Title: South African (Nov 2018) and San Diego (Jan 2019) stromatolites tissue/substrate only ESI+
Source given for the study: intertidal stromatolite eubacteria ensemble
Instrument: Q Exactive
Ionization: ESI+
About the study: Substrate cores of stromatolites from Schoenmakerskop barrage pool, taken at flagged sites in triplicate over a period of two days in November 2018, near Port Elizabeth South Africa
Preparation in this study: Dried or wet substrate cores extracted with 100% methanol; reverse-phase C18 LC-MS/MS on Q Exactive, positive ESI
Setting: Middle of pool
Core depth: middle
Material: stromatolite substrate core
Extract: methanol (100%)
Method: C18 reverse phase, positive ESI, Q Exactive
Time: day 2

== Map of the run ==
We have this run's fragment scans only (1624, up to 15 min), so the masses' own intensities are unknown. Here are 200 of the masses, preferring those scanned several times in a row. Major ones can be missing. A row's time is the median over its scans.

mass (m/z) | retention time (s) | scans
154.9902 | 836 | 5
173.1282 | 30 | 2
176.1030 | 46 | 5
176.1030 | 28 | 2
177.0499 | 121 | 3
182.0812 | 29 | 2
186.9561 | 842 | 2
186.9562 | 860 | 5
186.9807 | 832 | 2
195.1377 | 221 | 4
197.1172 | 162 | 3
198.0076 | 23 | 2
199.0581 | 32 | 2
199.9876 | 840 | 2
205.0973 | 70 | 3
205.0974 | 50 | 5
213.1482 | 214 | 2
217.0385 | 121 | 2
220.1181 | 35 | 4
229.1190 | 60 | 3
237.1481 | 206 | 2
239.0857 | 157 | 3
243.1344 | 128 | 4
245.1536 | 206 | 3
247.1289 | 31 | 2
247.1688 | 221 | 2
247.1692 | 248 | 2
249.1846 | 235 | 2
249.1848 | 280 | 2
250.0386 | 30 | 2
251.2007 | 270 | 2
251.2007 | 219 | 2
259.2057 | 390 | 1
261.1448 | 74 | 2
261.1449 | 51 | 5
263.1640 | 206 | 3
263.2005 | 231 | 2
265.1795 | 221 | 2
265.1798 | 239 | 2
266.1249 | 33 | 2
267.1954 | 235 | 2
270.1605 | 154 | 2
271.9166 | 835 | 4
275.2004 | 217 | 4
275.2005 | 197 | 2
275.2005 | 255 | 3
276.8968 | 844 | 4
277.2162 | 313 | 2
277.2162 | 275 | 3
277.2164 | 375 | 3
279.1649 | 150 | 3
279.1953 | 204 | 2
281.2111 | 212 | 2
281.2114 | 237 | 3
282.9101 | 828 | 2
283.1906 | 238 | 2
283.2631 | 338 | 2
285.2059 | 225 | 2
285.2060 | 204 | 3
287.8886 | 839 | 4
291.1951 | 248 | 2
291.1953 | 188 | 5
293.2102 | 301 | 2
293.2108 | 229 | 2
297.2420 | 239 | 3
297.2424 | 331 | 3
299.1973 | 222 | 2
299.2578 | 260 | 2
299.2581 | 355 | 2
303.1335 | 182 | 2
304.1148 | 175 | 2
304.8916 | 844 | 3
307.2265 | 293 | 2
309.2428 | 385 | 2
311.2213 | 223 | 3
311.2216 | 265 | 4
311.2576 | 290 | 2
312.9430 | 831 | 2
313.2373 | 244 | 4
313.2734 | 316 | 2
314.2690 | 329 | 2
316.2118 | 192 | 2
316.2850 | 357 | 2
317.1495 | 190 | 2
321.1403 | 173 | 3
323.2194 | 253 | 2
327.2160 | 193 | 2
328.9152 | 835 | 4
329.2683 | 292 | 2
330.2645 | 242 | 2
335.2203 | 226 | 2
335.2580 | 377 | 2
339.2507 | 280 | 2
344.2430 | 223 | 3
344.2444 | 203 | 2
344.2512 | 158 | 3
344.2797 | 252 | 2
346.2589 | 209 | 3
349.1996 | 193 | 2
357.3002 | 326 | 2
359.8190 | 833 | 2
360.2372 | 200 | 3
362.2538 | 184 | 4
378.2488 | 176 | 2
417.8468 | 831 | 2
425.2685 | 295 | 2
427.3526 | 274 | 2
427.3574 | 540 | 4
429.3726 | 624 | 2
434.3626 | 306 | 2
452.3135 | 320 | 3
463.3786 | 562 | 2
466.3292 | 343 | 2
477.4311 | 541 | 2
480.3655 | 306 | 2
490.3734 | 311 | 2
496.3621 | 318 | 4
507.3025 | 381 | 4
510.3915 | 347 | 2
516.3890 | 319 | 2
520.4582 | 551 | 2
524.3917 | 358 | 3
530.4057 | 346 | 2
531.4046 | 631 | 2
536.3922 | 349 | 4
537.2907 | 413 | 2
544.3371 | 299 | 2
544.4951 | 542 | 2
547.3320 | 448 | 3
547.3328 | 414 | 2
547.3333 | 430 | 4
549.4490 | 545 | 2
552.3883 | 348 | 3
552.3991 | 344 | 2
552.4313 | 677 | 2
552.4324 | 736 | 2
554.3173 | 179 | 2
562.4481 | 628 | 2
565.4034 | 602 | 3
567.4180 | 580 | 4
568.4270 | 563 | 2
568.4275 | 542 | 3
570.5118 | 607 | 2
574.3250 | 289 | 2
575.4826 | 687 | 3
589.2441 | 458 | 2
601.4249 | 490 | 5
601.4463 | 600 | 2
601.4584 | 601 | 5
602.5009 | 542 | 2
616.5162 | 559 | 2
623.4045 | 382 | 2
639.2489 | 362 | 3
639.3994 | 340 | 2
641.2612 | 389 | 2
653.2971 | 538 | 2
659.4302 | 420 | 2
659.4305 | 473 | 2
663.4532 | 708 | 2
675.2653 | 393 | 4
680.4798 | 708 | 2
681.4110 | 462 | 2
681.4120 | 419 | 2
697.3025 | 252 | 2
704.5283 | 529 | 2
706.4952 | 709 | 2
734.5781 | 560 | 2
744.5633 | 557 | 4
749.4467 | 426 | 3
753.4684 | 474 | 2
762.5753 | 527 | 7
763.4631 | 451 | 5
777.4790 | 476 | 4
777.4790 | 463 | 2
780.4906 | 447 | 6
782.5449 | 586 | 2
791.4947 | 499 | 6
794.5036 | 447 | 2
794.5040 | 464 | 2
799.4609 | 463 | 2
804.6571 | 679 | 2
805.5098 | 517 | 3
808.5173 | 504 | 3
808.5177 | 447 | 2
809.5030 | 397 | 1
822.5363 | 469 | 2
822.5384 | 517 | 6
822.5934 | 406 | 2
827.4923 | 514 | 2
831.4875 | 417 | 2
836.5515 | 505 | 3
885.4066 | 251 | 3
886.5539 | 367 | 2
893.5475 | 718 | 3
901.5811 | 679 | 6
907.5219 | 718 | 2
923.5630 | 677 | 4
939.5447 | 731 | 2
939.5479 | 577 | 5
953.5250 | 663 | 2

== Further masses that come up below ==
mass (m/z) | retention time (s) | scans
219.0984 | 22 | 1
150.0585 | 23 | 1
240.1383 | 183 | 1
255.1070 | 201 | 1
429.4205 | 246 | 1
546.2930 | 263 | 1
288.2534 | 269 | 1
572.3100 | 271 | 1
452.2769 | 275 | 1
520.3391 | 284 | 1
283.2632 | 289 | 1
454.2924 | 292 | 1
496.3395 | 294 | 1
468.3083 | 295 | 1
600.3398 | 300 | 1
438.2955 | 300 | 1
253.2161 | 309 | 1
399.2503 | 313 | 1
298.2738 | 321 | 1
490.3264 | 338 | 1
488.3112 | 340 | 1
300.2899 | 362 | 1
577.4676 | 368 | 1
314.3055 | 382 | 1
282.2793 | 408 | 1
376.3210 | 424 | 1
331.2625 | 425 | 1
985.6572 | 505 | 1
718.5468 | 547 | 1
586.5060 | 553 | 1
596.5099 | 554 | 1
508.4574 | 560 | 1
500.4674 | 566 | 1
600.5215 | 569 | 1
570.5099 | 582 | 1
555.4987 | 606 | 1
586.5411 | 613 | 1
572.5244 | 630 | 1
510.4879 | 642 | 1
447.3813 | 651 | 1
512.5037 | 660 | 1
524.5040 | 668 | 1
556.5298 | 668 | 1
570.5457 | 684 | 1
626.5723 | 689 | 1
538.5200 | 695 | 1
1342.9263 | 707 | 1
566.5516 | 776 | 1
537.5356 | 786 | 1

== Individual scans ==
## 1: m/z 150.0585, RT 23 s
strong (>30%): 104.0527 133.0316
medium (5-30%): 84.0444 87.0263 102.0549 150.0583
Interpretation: Methionine, CSCCC(N)C(=O)O; C5H11NO2S, [M+H]+. No standard was run. Estimated probability 0.91. Likely class: Carboxylic acids and derivatives.
Candidates for C5H11NO2S [M+H]+, with the chance of each: Methionine, CSCCC(N)C(=O)O (0.91) | none of these (0.09)

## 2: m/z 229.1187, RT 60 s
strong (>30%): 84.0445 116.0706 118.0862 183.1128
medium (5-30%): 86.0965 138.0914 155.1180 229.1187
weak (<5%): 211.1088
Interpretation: [M+H]+ of C10H16N2O4. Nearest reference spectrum Pyroglutamylvaline, C(C)(C)C(NC(=O)C1CCC(=O)N1)C(=O)O; the fit is partial, so an isomer is as likely.

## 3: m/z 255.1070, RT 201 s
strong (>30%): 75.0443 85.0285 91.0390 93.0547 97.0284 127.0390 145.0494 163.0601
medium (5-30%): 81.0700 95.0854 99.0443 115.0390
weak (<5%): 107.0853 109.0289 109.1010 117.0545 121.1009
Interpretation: Tentatively OCC(O)COC1OC(CO)C(O)C(O)C1O or a related isomer (C9H18O8, [M+H]+). Estimated probability 0.51.
Candidates for C9H18O8 [M+H]+, with the chance of each: OCC(O)COC1OC(CO)C(O)C(O)C1O (0.32) | 2-(alpha-galactosyl)glycerol, OCC(CO)OC1OC(CO)C(O)C(O)C1O (0.23) | OCC(O)COC1(O)COC(C(O)CO)C1O (0.03) | none of these (0.42)

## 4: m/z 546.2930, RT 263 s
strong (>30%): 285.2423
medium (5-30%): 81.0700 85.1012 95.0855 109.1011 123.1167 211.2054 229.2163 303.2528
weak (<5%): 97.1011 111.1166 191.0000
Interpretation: Tentatively the lipid SQMG 14:0 (C23H44O11S, [M+NH4]+). Estimated probability 0.67.

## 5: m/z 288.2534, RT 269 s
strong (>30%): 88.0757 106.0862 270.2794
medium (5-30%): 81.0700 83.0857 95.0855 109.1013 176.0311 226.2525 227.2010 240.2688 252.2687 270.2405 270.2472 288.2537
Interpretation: Likely Lauryl diethanolamide, CCCCCCCCCCCC(=O)N(CCO)CCO or a close isomer (C16H33NO3, [M+H]+). Estimated probability 0.74.

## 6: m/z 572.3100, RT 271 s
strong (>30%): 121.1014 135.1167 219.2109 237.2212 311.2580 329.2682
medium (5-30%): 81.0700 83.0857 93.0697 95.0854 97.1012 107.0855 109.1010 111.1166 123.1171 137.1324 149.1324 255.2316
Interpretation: Likely the lipid SQMG 16:1 (C25H46O11S, [M+NH4]+). Estimated probability 0.79.

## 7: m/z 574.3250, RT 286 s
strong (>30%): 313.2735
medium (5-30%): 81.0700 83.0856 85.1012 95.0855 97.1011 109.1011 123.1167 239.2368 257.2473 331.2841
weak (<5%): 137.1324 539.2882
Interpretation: Tentatively the lipid SQMG 16:0 (C25H48O11S, [M+NH4]+). Estimated probability 0.59.

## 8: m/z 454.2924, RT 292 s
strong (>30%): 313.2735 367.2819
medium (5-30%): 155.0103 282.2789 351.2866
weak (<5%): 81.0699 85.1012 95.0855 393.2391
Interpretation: Lipid: LPE 16:0 (C21H44NO7P, [M+H]+). Branching and the place of the chain on the backbone are not determined.

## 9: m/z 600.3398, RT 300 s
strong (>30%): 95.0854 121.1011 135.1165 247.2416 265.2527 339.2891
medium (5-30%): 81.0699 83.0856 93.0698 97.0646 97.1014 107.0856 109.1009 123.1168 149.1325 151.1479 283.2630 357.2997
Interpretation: Tentatively the lipid SQMG 18:1 (C27H50O11S, [M+NH4]+). Estimated probability 0.57.

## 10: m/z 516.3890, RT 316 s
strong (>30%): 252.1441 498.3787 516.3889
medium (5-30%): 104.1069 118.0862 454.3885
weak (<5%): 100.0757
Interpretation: Tentatively LDGCC 18:1, CCCCCCCCC=CCCCCCCCC(=O)OCC(O)COC(OCC[N+](C)(C)C)C(=O)[O-] or a related isomer (C28H53NO7, [M+H]+). Estimated probability 0.70.
Candidates for C28H53NO7 [M+H]+, with the chance of each: LDGCC 18:1, CCCCCCCCC=CCCCCCCCC(=O)OCC(O)COC(OCC[N+](C)(C)C)C(=O)[O-] (0.28) | none of these (0.72)

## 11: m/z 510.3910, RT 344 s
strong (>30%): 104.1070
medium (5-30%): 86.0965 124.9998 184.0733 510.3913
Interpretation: C26H56NO6P, seen as [M+H]+: LPC O-18:0. The spectrum gives chain length, not branching or attachment site.

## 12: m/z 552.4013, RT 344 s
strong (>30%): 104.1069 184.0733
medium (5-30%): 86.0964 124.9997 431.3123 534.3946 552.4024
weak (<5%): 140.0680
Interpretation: lysophosphatidylcholine; LPC 20:0; C28H58NO7P; [M+H]+.

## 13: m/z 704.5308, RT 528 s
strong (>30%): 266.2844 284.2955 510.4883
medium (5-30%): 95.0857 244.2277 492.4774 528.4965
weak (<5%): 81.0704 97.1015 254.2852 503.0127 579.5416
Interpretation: Tentatively Alpha-Galactouronosylceramide II, CCCCCCCCCCCCCCCC(O)C(COC1OC(C(=O)O)C(O)C(O)C1O)NC(=O)C(O)CCCCCCCCCCCC or a related isomer (C38H73NO10, [M+H]+). Estimated probability 0.68. Likely class: Sphingolipids.

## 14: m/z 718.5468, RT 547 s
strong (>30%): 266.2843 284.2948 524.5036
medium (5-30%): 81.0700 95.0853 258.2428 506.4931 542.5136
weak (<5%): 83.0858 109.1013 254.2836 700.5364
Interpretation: Tentatively CCCCCCCCCCCCCCCC(O)C(COC1OC(C(=O)O)C(O)C(O)C1O)NC(=O)C(O)CCCCCCCCCCCCC or a related isomer (C39H75NO10, [M+H]+). Estimated probability 0.53.

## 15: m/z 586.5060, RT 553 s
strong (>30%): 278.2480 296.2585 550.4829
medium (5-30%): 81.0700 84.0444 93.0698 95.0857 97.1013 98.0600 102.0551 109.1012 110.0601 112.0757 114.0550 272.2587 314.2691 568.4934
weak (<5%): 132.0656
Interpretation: Tentatively the lipid Cer 34:1;O5 (C34H67NO6, [M+H]+). Estimated probability 0.79.

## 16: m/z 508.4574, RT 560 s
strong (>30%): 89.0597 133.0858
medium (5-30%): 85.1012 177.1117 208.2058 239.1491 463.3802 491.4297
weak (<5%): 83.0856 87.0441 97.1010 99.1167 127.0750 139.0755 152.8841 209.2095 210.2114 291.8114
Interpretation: Tentatively 2-[2-[2-[2-(2-octadecoxyethoxy)ethoxy]ethoxy]ethoxy]ethanol, CCCCCCCCCCCCCCCCCCOCCOCCOCCOCCOCCO or a related isomer (C28H58O6, [M+NH4]+). Estimated probability 0.58. Likely class: Organooxygen compounds.

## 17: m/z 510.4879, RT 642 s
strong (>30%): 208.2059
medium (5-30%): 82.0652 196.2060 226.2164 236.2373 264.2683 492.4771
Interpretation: Likely the lipid Cer 32:1;O2 (C32H63NO3, [M+H]+). Estimated probability 0.73.

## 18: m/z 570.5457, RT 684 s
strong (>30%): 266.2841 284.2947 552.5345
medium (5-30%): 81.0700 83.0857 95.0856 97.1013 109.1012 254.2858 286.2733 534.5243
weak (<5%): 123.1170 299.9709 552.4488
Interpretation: Lipid Cer 35:0;O3 (C35H71NO4, [M+H]+); chains and positions are not fixed. Estimated probability 0.94.

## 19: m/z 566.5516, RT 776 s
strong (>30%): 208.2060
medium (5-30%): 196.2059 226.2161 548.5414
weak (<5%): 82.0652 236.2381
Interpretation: Tentatively the lipid Cer 36:1;O2 (C36H71NO3, [M+H]+). Estimated probability 0.64.

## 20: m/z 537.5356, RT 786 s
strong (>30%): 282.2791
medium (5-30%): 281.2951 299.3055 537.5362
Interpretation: Likely N-[2-(hexadecanoylamino)ethyl]hexadecanamide, CCCCCCCCCCCCCCCC(=O)NCCNC(=O)CCCCCCCCCCCCCCC or a close isomer (C34H68N2O2, [M+H]+). Estimated probability 0.73. Likely class: Fatty Acyls.

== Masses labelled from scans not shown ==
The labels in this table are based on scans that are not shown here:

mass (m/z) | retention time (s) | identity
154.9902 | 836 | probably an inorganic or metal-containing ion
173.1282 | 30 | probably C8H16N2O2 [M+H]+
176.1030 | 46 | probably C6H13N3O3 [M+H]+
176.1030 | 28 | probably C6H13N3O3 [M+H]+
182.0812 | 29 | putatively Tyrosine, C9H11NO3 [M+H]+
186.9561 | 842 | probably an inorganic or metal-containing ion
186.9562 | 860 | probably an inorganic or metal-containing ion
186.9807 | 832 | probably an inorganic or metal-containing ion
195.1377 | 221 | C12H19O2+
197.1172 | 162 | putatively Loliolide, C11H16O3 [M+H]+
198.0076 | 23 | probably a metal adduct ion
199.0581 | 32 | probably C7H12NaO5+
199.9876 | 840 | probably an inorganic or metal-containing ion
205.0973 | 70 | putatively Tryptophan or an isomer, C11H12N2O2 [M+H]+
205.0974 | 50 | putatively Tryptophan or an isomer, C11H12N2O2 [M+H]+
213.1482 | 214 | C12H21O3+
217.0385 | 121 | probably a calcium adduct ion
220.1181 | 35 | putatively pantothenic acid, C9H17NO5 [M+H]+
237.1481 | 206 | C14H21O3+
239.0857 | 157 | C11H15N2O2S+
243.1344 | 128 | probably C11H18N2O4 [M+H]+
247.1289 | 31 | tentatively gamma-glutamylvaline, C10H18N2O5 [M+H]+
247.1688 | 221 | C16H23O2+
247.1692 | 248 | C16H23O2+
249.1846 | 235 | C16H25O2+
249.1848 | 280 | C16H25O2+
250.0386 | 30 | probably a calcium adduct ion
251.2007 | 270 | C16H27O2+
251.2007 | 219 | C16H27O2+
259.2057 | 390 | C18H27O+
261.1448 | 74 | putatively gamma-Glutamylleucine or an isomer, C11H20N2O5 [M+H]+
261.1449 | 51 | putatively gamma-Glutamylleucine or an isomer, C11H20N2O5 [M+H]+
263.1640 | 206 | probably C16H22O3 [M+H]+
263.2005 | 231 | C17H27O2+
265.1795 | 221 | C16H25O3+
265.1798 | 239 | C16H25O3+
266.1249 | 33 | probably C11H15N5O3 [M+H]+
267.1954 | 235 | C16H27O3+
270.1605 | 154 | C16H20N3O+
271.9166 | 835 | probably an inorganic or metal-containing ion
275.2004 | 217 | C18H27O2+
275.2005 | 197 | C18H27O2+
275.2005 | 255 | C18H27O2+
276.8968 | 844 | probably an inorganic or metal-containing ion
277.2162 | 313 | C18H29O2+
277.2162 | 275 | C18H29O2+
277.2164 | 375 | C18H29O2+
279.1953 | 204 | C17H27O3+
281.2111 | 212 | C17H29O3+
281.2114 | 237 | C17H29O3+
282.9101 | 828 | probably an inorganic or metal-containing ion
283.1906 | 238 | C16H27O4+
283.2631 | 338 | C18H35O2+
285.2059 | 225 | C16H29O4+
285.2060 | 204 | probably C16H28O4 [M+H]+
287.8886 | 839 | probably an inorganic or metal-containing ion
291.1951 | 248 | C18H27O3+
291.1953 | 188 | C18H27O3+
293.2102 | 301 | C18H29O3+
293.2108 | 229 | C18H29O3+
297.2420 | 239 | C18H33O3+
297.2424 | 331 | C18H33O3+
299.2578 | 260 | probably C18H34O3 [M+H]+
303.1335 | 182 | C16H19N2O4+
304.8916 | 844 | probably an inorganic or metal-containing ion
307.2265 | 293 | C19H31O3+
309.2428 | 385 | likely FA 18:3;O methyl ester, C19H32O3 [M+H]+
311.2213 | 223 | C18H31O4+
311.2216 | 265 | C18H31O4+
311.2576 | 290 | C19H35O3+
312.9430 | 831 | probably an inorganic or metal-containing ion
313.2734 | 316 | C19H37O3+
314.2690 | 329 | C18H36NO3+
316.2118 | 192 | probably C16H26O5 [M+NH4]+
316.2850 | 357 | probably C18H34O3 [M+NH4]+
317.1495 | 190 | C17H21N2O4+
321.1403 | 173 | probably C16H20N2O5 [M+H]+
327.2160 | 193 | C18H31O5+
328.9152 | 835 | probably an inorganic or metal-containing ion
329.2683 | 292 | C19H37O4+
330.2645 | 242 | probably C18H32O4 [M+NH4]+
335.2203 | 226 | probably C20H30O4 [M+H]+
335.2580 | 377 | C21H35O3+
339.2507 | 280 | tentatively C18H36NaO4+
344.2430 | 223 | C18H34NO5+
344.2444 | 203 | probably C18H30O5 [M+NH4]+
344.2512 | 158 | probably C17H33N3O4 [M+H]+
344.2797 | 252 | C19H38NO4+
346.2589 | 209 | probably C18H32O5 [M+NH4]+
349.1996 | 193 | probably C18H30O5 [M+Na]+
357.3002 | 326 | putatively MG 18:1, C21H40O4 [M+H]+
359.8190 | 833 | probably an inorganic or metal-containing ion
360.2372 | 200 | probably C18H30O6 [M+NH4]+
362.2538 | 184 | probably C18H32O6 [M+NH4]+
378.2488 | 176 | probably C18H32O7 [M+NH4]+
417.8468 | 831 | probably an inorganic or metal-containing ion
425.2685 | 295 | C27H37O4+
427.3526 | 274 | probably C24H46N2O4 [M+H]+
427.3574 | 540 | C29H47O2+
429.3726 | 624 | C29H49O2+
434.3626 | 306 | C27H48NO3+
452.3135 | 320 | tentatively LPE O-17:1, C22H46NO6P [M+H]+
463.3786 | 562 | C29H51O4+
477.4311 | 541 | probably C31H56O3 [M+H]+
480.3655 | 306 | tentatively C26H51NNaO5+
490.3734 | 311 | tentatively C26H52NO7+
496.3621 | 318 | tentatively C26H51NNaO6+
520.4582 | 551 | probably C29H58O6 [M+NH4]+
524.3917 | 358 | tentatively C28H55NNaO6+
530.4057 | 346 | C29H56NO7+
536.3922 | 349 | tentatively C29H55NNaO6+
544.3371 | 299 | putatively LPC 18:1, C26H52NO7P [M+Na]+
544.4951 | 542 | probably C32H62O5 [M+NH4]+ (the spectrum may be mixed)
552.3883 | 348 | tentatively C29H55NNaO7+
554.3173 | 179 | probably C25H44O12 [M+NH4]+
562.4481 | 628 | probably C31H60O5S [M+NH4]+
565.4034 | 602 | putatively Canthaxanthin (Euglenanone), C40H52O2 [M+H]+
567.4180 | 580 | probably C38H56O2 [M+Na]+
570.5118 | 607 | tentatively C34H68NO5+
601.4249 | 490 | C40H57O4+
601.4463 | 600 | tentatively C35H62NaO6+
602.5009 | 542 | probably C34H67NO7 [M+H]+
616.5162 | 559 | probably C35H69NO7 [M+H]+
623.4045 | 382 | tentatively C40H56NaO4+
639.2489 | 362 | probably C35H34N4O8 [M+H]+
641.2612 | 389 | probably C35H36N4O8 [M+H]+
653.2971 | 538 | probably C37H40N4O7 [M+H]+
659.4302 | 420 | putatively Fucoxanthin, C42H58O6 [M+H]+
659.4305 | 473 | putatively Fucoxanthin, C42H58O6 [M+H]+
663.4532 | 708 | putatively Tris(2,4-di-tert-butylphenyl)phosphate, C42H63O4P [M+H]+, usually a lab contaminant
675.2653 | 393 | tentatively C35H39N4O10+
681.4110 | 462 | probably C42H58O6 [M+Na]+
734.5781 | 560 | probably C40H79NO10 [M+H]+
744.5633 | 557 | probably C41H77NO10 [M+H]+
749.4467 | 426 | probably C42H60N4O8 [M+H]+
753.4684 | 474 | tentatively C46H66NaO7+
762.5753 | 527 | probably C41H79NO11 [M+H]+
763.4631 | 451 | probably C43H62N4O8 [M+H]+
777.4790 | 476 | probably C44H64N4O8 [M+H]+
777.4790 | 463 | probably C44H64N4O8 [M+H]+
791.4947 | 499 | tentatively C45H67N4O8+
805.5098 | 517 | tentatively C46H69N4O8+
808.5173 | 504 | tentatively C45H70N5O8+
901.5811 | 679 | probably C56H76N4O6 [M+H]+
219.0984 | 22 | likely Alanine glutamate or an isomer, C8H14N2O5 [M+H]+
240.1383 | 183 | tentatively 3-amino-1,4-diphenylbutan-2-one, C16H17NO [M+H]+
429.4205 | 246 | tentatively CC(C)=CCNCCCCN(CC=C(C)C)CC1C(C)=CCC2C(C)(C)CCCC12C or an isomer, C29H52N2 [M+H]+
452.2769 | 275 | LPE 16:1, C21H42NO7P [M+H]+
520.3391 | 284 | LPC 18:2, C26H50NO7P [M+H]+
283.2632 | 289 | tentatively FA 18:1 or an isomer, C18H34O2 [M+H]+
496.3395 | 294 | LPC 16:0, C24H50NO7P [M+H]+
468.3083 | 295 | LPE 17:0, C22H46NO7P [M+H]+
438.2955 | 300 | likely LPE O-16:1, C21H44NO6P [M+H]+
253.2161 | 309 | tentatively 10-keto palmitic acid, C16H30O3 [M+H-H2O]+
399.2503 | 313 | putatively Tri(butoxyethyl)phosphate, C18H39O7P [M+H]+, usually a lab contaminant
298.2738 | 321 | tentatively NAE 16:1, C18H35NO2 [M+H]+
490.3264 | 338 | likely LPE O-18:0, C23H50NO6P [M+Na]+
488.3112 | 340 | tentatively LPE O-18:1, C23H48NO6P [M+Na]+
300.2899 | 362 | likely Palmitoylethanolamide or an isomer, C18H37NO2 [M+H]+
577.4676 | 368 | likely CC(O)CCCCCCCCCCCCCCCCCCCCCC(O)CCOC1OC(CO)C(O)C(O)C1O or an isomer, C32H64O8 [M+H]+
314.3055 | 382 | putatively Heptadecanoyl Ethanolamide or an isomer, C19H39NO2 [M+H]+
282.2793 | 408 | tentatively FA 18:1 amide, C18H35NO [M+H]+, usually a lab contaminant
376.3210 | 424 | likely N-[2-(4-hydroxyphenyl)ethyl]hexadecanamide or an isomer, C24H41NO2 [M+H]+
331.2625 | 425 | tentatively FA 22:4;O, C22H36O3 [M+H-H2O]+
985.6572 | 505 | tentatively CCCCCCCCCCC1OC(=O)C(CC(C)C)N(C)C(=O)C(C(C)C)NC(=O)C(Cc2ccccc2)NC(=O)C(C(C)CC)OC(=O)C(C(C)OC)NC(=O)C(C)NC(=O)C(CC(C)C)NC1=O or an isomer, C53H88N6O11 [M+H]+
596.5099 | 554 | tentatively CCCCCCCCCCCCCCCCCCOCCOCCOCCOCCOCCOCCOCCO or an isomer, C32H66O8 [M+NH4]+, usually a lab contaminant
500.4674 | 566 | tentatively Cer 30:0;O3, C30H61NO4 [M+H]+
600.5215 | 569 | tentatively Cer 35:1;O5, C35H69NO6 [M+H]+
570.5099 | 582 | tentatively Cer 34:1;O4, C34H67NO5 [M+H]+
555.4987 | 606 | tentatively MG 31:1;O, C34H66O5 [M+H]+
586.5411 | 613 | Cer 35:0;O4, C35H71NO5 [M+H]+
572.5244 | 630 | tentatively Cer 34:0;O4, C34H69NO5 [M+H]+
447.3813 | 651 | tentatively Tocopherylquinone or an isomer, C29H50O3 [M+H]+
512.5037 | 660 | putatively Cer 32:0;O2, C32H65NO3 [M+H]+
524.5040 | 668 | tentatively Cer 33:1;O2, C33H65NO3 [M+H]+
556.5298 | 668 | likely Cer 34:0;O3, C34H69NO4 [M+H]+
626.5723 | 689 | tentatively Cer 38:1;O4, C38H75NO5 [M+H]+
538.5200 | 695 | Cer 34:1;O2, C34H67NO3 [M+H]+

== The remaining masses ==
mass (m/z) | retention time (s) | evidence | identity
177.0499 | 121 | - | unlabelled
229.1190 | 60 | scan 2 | tentatively Pyroglutamylvaline or an isomer, C10H16N2O4 [M+H]+
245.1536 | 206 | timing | probably [M+H-H2O]+ of the molecule that gives 263.1640 (C16H22O3)
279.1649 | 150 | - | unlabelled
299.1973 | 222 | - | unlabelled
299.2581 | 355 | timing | probably [M+H]+ of the molecule that gives 316.2850 (C18H34O3)
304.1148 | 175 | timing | probably [M+H-NH3]+ of the molecule that gives 321.1403 (C16H20N2O5)
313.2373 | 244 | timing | probably [M+H]+ of the molecule that gives 330.2645 (C18H32O4)
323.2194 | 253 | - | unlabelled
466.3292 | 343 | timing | probably [M+H]+ of the molecule that gives 488.3112 (tentatively LPE O-18:1)
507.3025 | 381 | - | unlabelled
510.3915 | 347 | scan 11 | putatively LPC O-18:0, C26H56NO6P [M+H]+
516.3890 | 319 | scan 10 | tentatively LDGCC 18:1 or an isomer, C28H53NO7 [M+H]+
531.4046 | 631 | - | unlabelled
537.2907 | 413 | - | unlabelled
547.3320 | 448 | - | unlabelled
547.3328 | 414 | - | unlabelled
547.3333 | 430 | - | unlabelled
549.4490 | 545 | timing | probably [M+Na]+ of the molecule that gives 544.4951 (C32H62O5)
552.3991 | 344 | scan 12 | LPC 20:0, C28H58NO7P [M+H]+
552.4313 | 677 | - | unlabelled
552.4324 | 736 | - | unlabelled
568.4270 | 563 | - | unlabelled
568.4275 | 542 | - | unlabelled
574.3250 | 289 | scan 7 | tentatively SQMG 16:0, C25H48O11S [M+NH4]+
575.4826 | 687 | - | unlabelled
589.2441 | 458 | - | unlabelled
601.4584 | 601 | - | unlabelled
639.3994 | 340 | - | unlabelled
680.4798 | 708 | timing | probably [M+NH4]+ of the molecule that gives 663.4532 (putatively Tris(2,4-di-tert-butylphenyl)phosphate), usually a lab contaminant
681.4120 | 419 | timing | probably [M+Na]+ of the molecule that gives 659.4302 (putatively Fucoxanthin)
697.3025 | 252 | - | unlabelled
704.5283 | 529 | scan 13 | tentatively Alpha-Galactouronosylceramide II or an isomer, C38H73NO10 [M+H]+
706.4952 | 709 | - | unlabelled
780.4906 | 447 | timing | probably [M+NH4]+ of the molecule that gives 763.4631 (C43H62N4O8)
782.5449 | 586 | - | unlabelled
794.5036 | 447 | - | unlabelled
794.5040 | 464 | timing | probably [M+NH4]+ of the molecule that gives 777.4790 (C44H64N4O8)
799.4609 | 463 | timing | probably [M+Na]+ of the molecule that gives 777.4790 (C44H64N4O8)
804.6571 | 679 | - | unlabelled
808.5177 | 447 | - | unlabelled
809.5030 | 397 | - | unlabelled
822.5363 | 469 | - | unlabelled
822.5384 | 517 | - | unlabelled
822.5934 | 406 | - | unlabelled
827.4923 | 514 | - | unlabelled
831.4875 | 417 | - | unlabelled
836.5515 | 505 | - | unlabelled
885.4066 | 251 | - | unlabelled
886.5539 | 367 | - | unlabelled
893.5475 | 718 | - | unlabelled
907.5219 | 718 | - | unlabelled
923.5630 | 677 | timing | probably [M+Na]+ of the molecule that gives 901.5811 (C56H76N4O6)
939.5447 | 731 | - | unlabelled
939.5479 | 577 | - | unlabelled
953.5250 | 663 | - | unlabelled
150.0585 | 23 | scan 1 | Methionine, C5H11NO2S [M+H]+
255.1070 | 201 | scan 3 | tentatively OCC(O)COC1OC(CO)C(O)C(O)C1O or an isomer, C9H18O8 [M+H]+
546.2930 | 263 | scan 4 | tentatively SQMG 14:0, C23H44O11S [M+NH4]+
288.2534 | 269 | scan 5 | likely Lauryl diethanolamide or an isomer, C16H33NO3 [M+H]+, usually a lab contaminant
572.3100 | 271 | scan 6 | likely SQMG 16:1, C25H46O11S [M+NH4]+
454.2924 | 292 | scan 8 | LPE 16:0, C21H44NO7P [M+H]+
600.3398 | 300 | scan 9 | tentatively SQMG 18:1, C27H50O11S [M+NH4]+
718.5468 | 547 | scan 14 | tentatively CCCCCCCCCCCCCCCC(O)C(COC1OC(C(=O)O)C(O)C(O)C1O)NC(=O)C(O)CCCCCCCCCCCCC or an isomer, C39H75NO10 [M+H]+
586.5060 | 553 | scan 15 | tentatively Cer 34:1;O5, C34H67NO6 [M+H]+
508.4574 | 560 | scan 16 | tentatively 2-[2-[2-[2-(2-octadecoxyethoxy)ethoxy]ethoxy]ethoxy]ethanol or an isomer, C28H58O6 [M+NH4]+, usually a lab contaminant
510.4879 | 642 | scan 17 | likely Cer 32:1;O2, C32H63NO3 [M+H]+
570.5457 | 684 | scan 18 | Cer 35:0;O3, C35H71NO4 [M+H]+
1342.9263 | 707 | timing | probably [2M+NH4]+ of the molecule that gives 663.4532 (putatively Tris(2,4-di-tert-butylphenyl)phosphate), usually a lab contaminant
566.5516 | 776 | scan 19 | tentatively Cer 36:1;O2, C36H71NO3 [M+H]+
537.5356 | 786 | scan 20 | likely N-[2-(hexadecanoylamino)ethyl]hexadecanamide or an isomer, C34H68N2O2 [M+H]+, usually a lab contaminant

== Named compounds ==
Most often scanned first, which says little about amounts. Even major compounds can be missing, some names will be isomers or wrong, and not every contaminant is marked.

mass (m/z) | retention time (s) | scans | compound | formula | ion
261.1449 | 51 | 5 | putatively gamma-Glutamylleucine or an isomer | C11H20N2O5 | [M+H]+
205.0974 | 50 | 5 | putatively Tryptophan or an isomer | C11H12N2O2 | [M+H]+
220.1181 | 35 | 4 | putatively pantothenic acid | C9H17NO5 | [M+H]+
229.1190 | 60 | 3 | tentatively Pyroglutamylvaline or an isomer | C10H16N2O4 | [M+H]+
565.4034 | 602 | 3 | putatively Canthaxanthin (Euglenanone) | C40H52O2 | [M+H]+
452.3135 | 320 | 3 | tentatively LPE O-17:1 | C22H46NO6P | [M+H]+
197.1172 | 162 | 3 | putatively Loliolide | C11H16O3 | [M+H]+
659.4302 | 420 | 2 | putatively Fucoxanthin | C42H58O6 | [M+H]+
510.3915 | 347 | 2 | putatively LPC O-18:0 | C26H56NO6P | [M+H]+
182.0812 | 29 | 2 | putatively Tyrosine | C9H11NO3 | [M+H]+
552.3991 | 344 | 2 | LPC 20:0 | C28H58NO7P | [M+H]+
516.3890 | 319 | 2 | tentatively LDGCC 18:1 or an isomer | C28H53NO7 | [M+H]+
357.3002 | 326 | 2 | putatively MG 18:1 | C21H40O4 | [M+H]+
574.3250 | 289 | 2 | tentatively SQMG 16:0 | C25H48O11S | [M+NH4]+
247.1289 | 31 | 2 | tentatively gamma-glutamylvaline | C10H18N2O5 | [M+H]+
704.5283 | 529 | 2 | tentatively Alpha-Galactouronosylceramide II or an isomer | C38H73NO10 | [M+H]+
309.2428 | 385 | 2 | likely FA 18:3;O methyl ester | C19H32O3 | [M+H]+
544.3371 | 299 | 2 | putatively LPC 18:1 | C26H52NO7P | [M+Na]+
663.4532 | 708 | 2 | putatively Tris(2,4-di-tert-butylphenyl)phosphate, usually a lab contaminant | C42H63O4P | [M+H]+
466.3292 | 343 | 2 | tentatively LPE O-18:1 | C23H48NO6P | probably [M+H]+
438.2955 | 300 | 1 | likely LPE O-16:1 | C21H44NO6P | [M+H]+
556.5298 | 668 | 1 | likely Cer 34:0;O3 | C34H69NO4 | [M+H]+
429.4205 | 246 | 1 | tentatively CC(C)=CCNCCCCN(CC=C(C)C)CC1C(C)=CCC2C(C)(C)CCCC12C or an isomer | C29H52N2 | [M+H]+
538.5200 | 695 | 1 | Cer 34:1;O2 | C34H67NO3 | [M+H]+
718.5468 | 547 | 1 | tentatively CCCCCCCCCCCCCCCC(O)C(COC1OC(C(=O)O)C(O)C(O)C1O)NC(=O)C(O)CCCCCCCCCCCCC or an isomer | C39H75NO10 | [M+H]+
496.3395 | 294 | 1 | LPC 16:0 | C24H50NO7P | [M+H]+
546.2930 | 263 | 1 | tentatively SQMG 14:0 | C23H44O11S | [M+NH4]+
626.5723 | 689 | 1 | tentatively Cer 38:1;O4 | C38H75NO5 | [M+H]+
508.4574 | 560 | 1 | tentatively 2-[2-[2-[2-(2-octadecoxyethoxy)ethoxy]ethoxy]ethoxy]ethanol or an isomer, usually a lab contaminant | C28H58O6 | [M+NH4]+
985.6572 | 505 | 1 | tentatively CCCCCCCCCCC1OC(=O)C(CC(C)C)N(C)C(=O)C(C(C)C)NC(=O)C(Cc2ccccc2)NC(=O)C(C(C)CC)OC(=O)C(C(C)OC)NC(=O)C(C)NC(=O)C(CC(C)C)NC1=O or an isomer | C53H88N6O11 | [M+H]+
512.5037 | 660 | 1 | putatively Cer 32:0;O2 | C32H65NO3 | [M+H]+
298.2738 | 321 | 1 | tentatively NAE 16:1 | C18H35NO2 | [M+H]+
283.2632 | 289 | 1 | tentatively FA 18:1 or an isomer | C18H34O2 | [M+H]+
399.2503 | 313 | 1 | putatively Tri(butoxyethyl)phosphate, usually a lab contaminant | C18H39O7P | [M+H]+
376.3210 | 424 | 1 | likely N-[2-(4-hydroxyphenyl)ethyl]hexadecanamide or an isomer | C24H41NO2 | [M+H]+
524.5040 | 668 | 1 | tentatively Cer 33:1;O2 | C33H65NO3 | [M+H]+
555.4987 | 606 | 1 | tentatively MG 31:1;O | C34H66O5 | [M+H]+
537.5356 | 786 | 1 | likely N-[2-(hexadecanoylamino)ethyl]hexadecanamide or an isomer, usually a lab contaminant | C34H68N2O2 | [M+H]+
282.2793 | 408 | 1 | tentatively FA 18:1 amide, usually a lab contaminant | C18H35NO | [M+H]+
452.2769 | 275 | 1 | LPE 16:1 | C21H42NO7P | [M+H]+
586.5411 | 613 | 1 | Cer 35:0;O4 | C35H71NO5 | [M+H]+
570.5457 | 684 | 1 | Cer 35:0;O3 | C35H71NO4 | [M+H]+
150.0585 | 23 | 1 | Methionine | C5H11NO2S | [M+H]+
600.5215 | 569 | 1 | tentatively Cer 35:1;O5 | C35H69NO6 | [M+H]+
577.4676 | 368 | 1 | likely CC(O)CCCCCCCCCCCCCCCCCCCCCC(O)CCOC1OC(CO)C(O)C(O)C1O or an isomer | C32H64O8 | [M+H]+
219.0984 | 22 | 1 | likely Alanine glutamate or an isomer | C8H14N2O5 | [M+H]+
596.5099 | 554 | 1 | tentatively CCCCCCCCCCCCCCCCCCOCCOCCOCCOCCOCCOCCOCCO or an isomer, usually a lab contaminant | C32H66O8 | [M+NH4]+
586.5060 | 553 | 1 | tentatively Cer 34:1;O5 | C34H67NO6 | [M+H]+
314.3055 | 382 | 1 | putatively Heptadecanoyl Ethanolamide or an isomer | C19H39NO2 | [M+H]+
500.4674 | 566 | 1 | tentatively Cer 30:0;O3 | C30H61NO4 | [M+H]+
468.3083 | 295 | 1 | LPE 17:0 | C22H46NO7P | [M+H]+
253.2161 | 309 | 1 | tentatively 10-keto palmitic acid | C16H30O3 | [M+H-H2O]+
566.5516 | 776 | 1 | tentatively Cer 36:1;O2 | C36H71NO3 | [M+H]+
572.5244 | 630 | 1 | tentatively Cer 34:0;O4 | C34H69NO5 | [M+H]+
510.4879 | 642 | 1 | likely Cer 32:1;O2 | C32H63NO3 | [M+H]+
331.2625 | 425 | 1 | tentatively FA 22:4;O | C22H36O3 | [M+H-H2O]+
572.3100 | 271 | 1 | likely SQMG 16:1 | C25H46O11S | [M+NH4]+
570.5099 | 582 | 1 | tentatively Cer 34:1;O4 | C34H67NO5 | [M+H]+
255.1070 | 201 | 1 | tentatively OCC(O)COC1OC(CO)C(O)C(O)C1O or an isomer | C9H18O8 | [M+H]+
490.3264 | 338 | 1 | likely LPE O-18:0 | C23H50NO6P | [M+Na]+
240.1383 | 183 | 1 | tentatively 3-amino-1,4-diphenylbutan-2-one | C16H17NO | [M+H]+
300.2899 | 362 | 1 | likely Palmitoylethanolamide or an isomer | C18H37NO2 | [M+H]+
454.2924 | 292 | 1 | LPE 16:0 | C21H44NO7P | [M+H]+
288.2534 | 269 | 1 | likely Lauryl diethanolamide or an isomer, usually a lab contaminant | C16H33NO3 | [M+H]+
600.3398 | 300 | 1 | tentatively SQMG 18:1 | C27H50O11S | [M+NH4]+
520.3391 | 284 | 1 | LPC 18:2 | C26H50NO7P | [M+H]+
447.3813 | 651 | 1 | tentatively Tocopherylquinone or an isomer | C29H50O3 | [M+H]+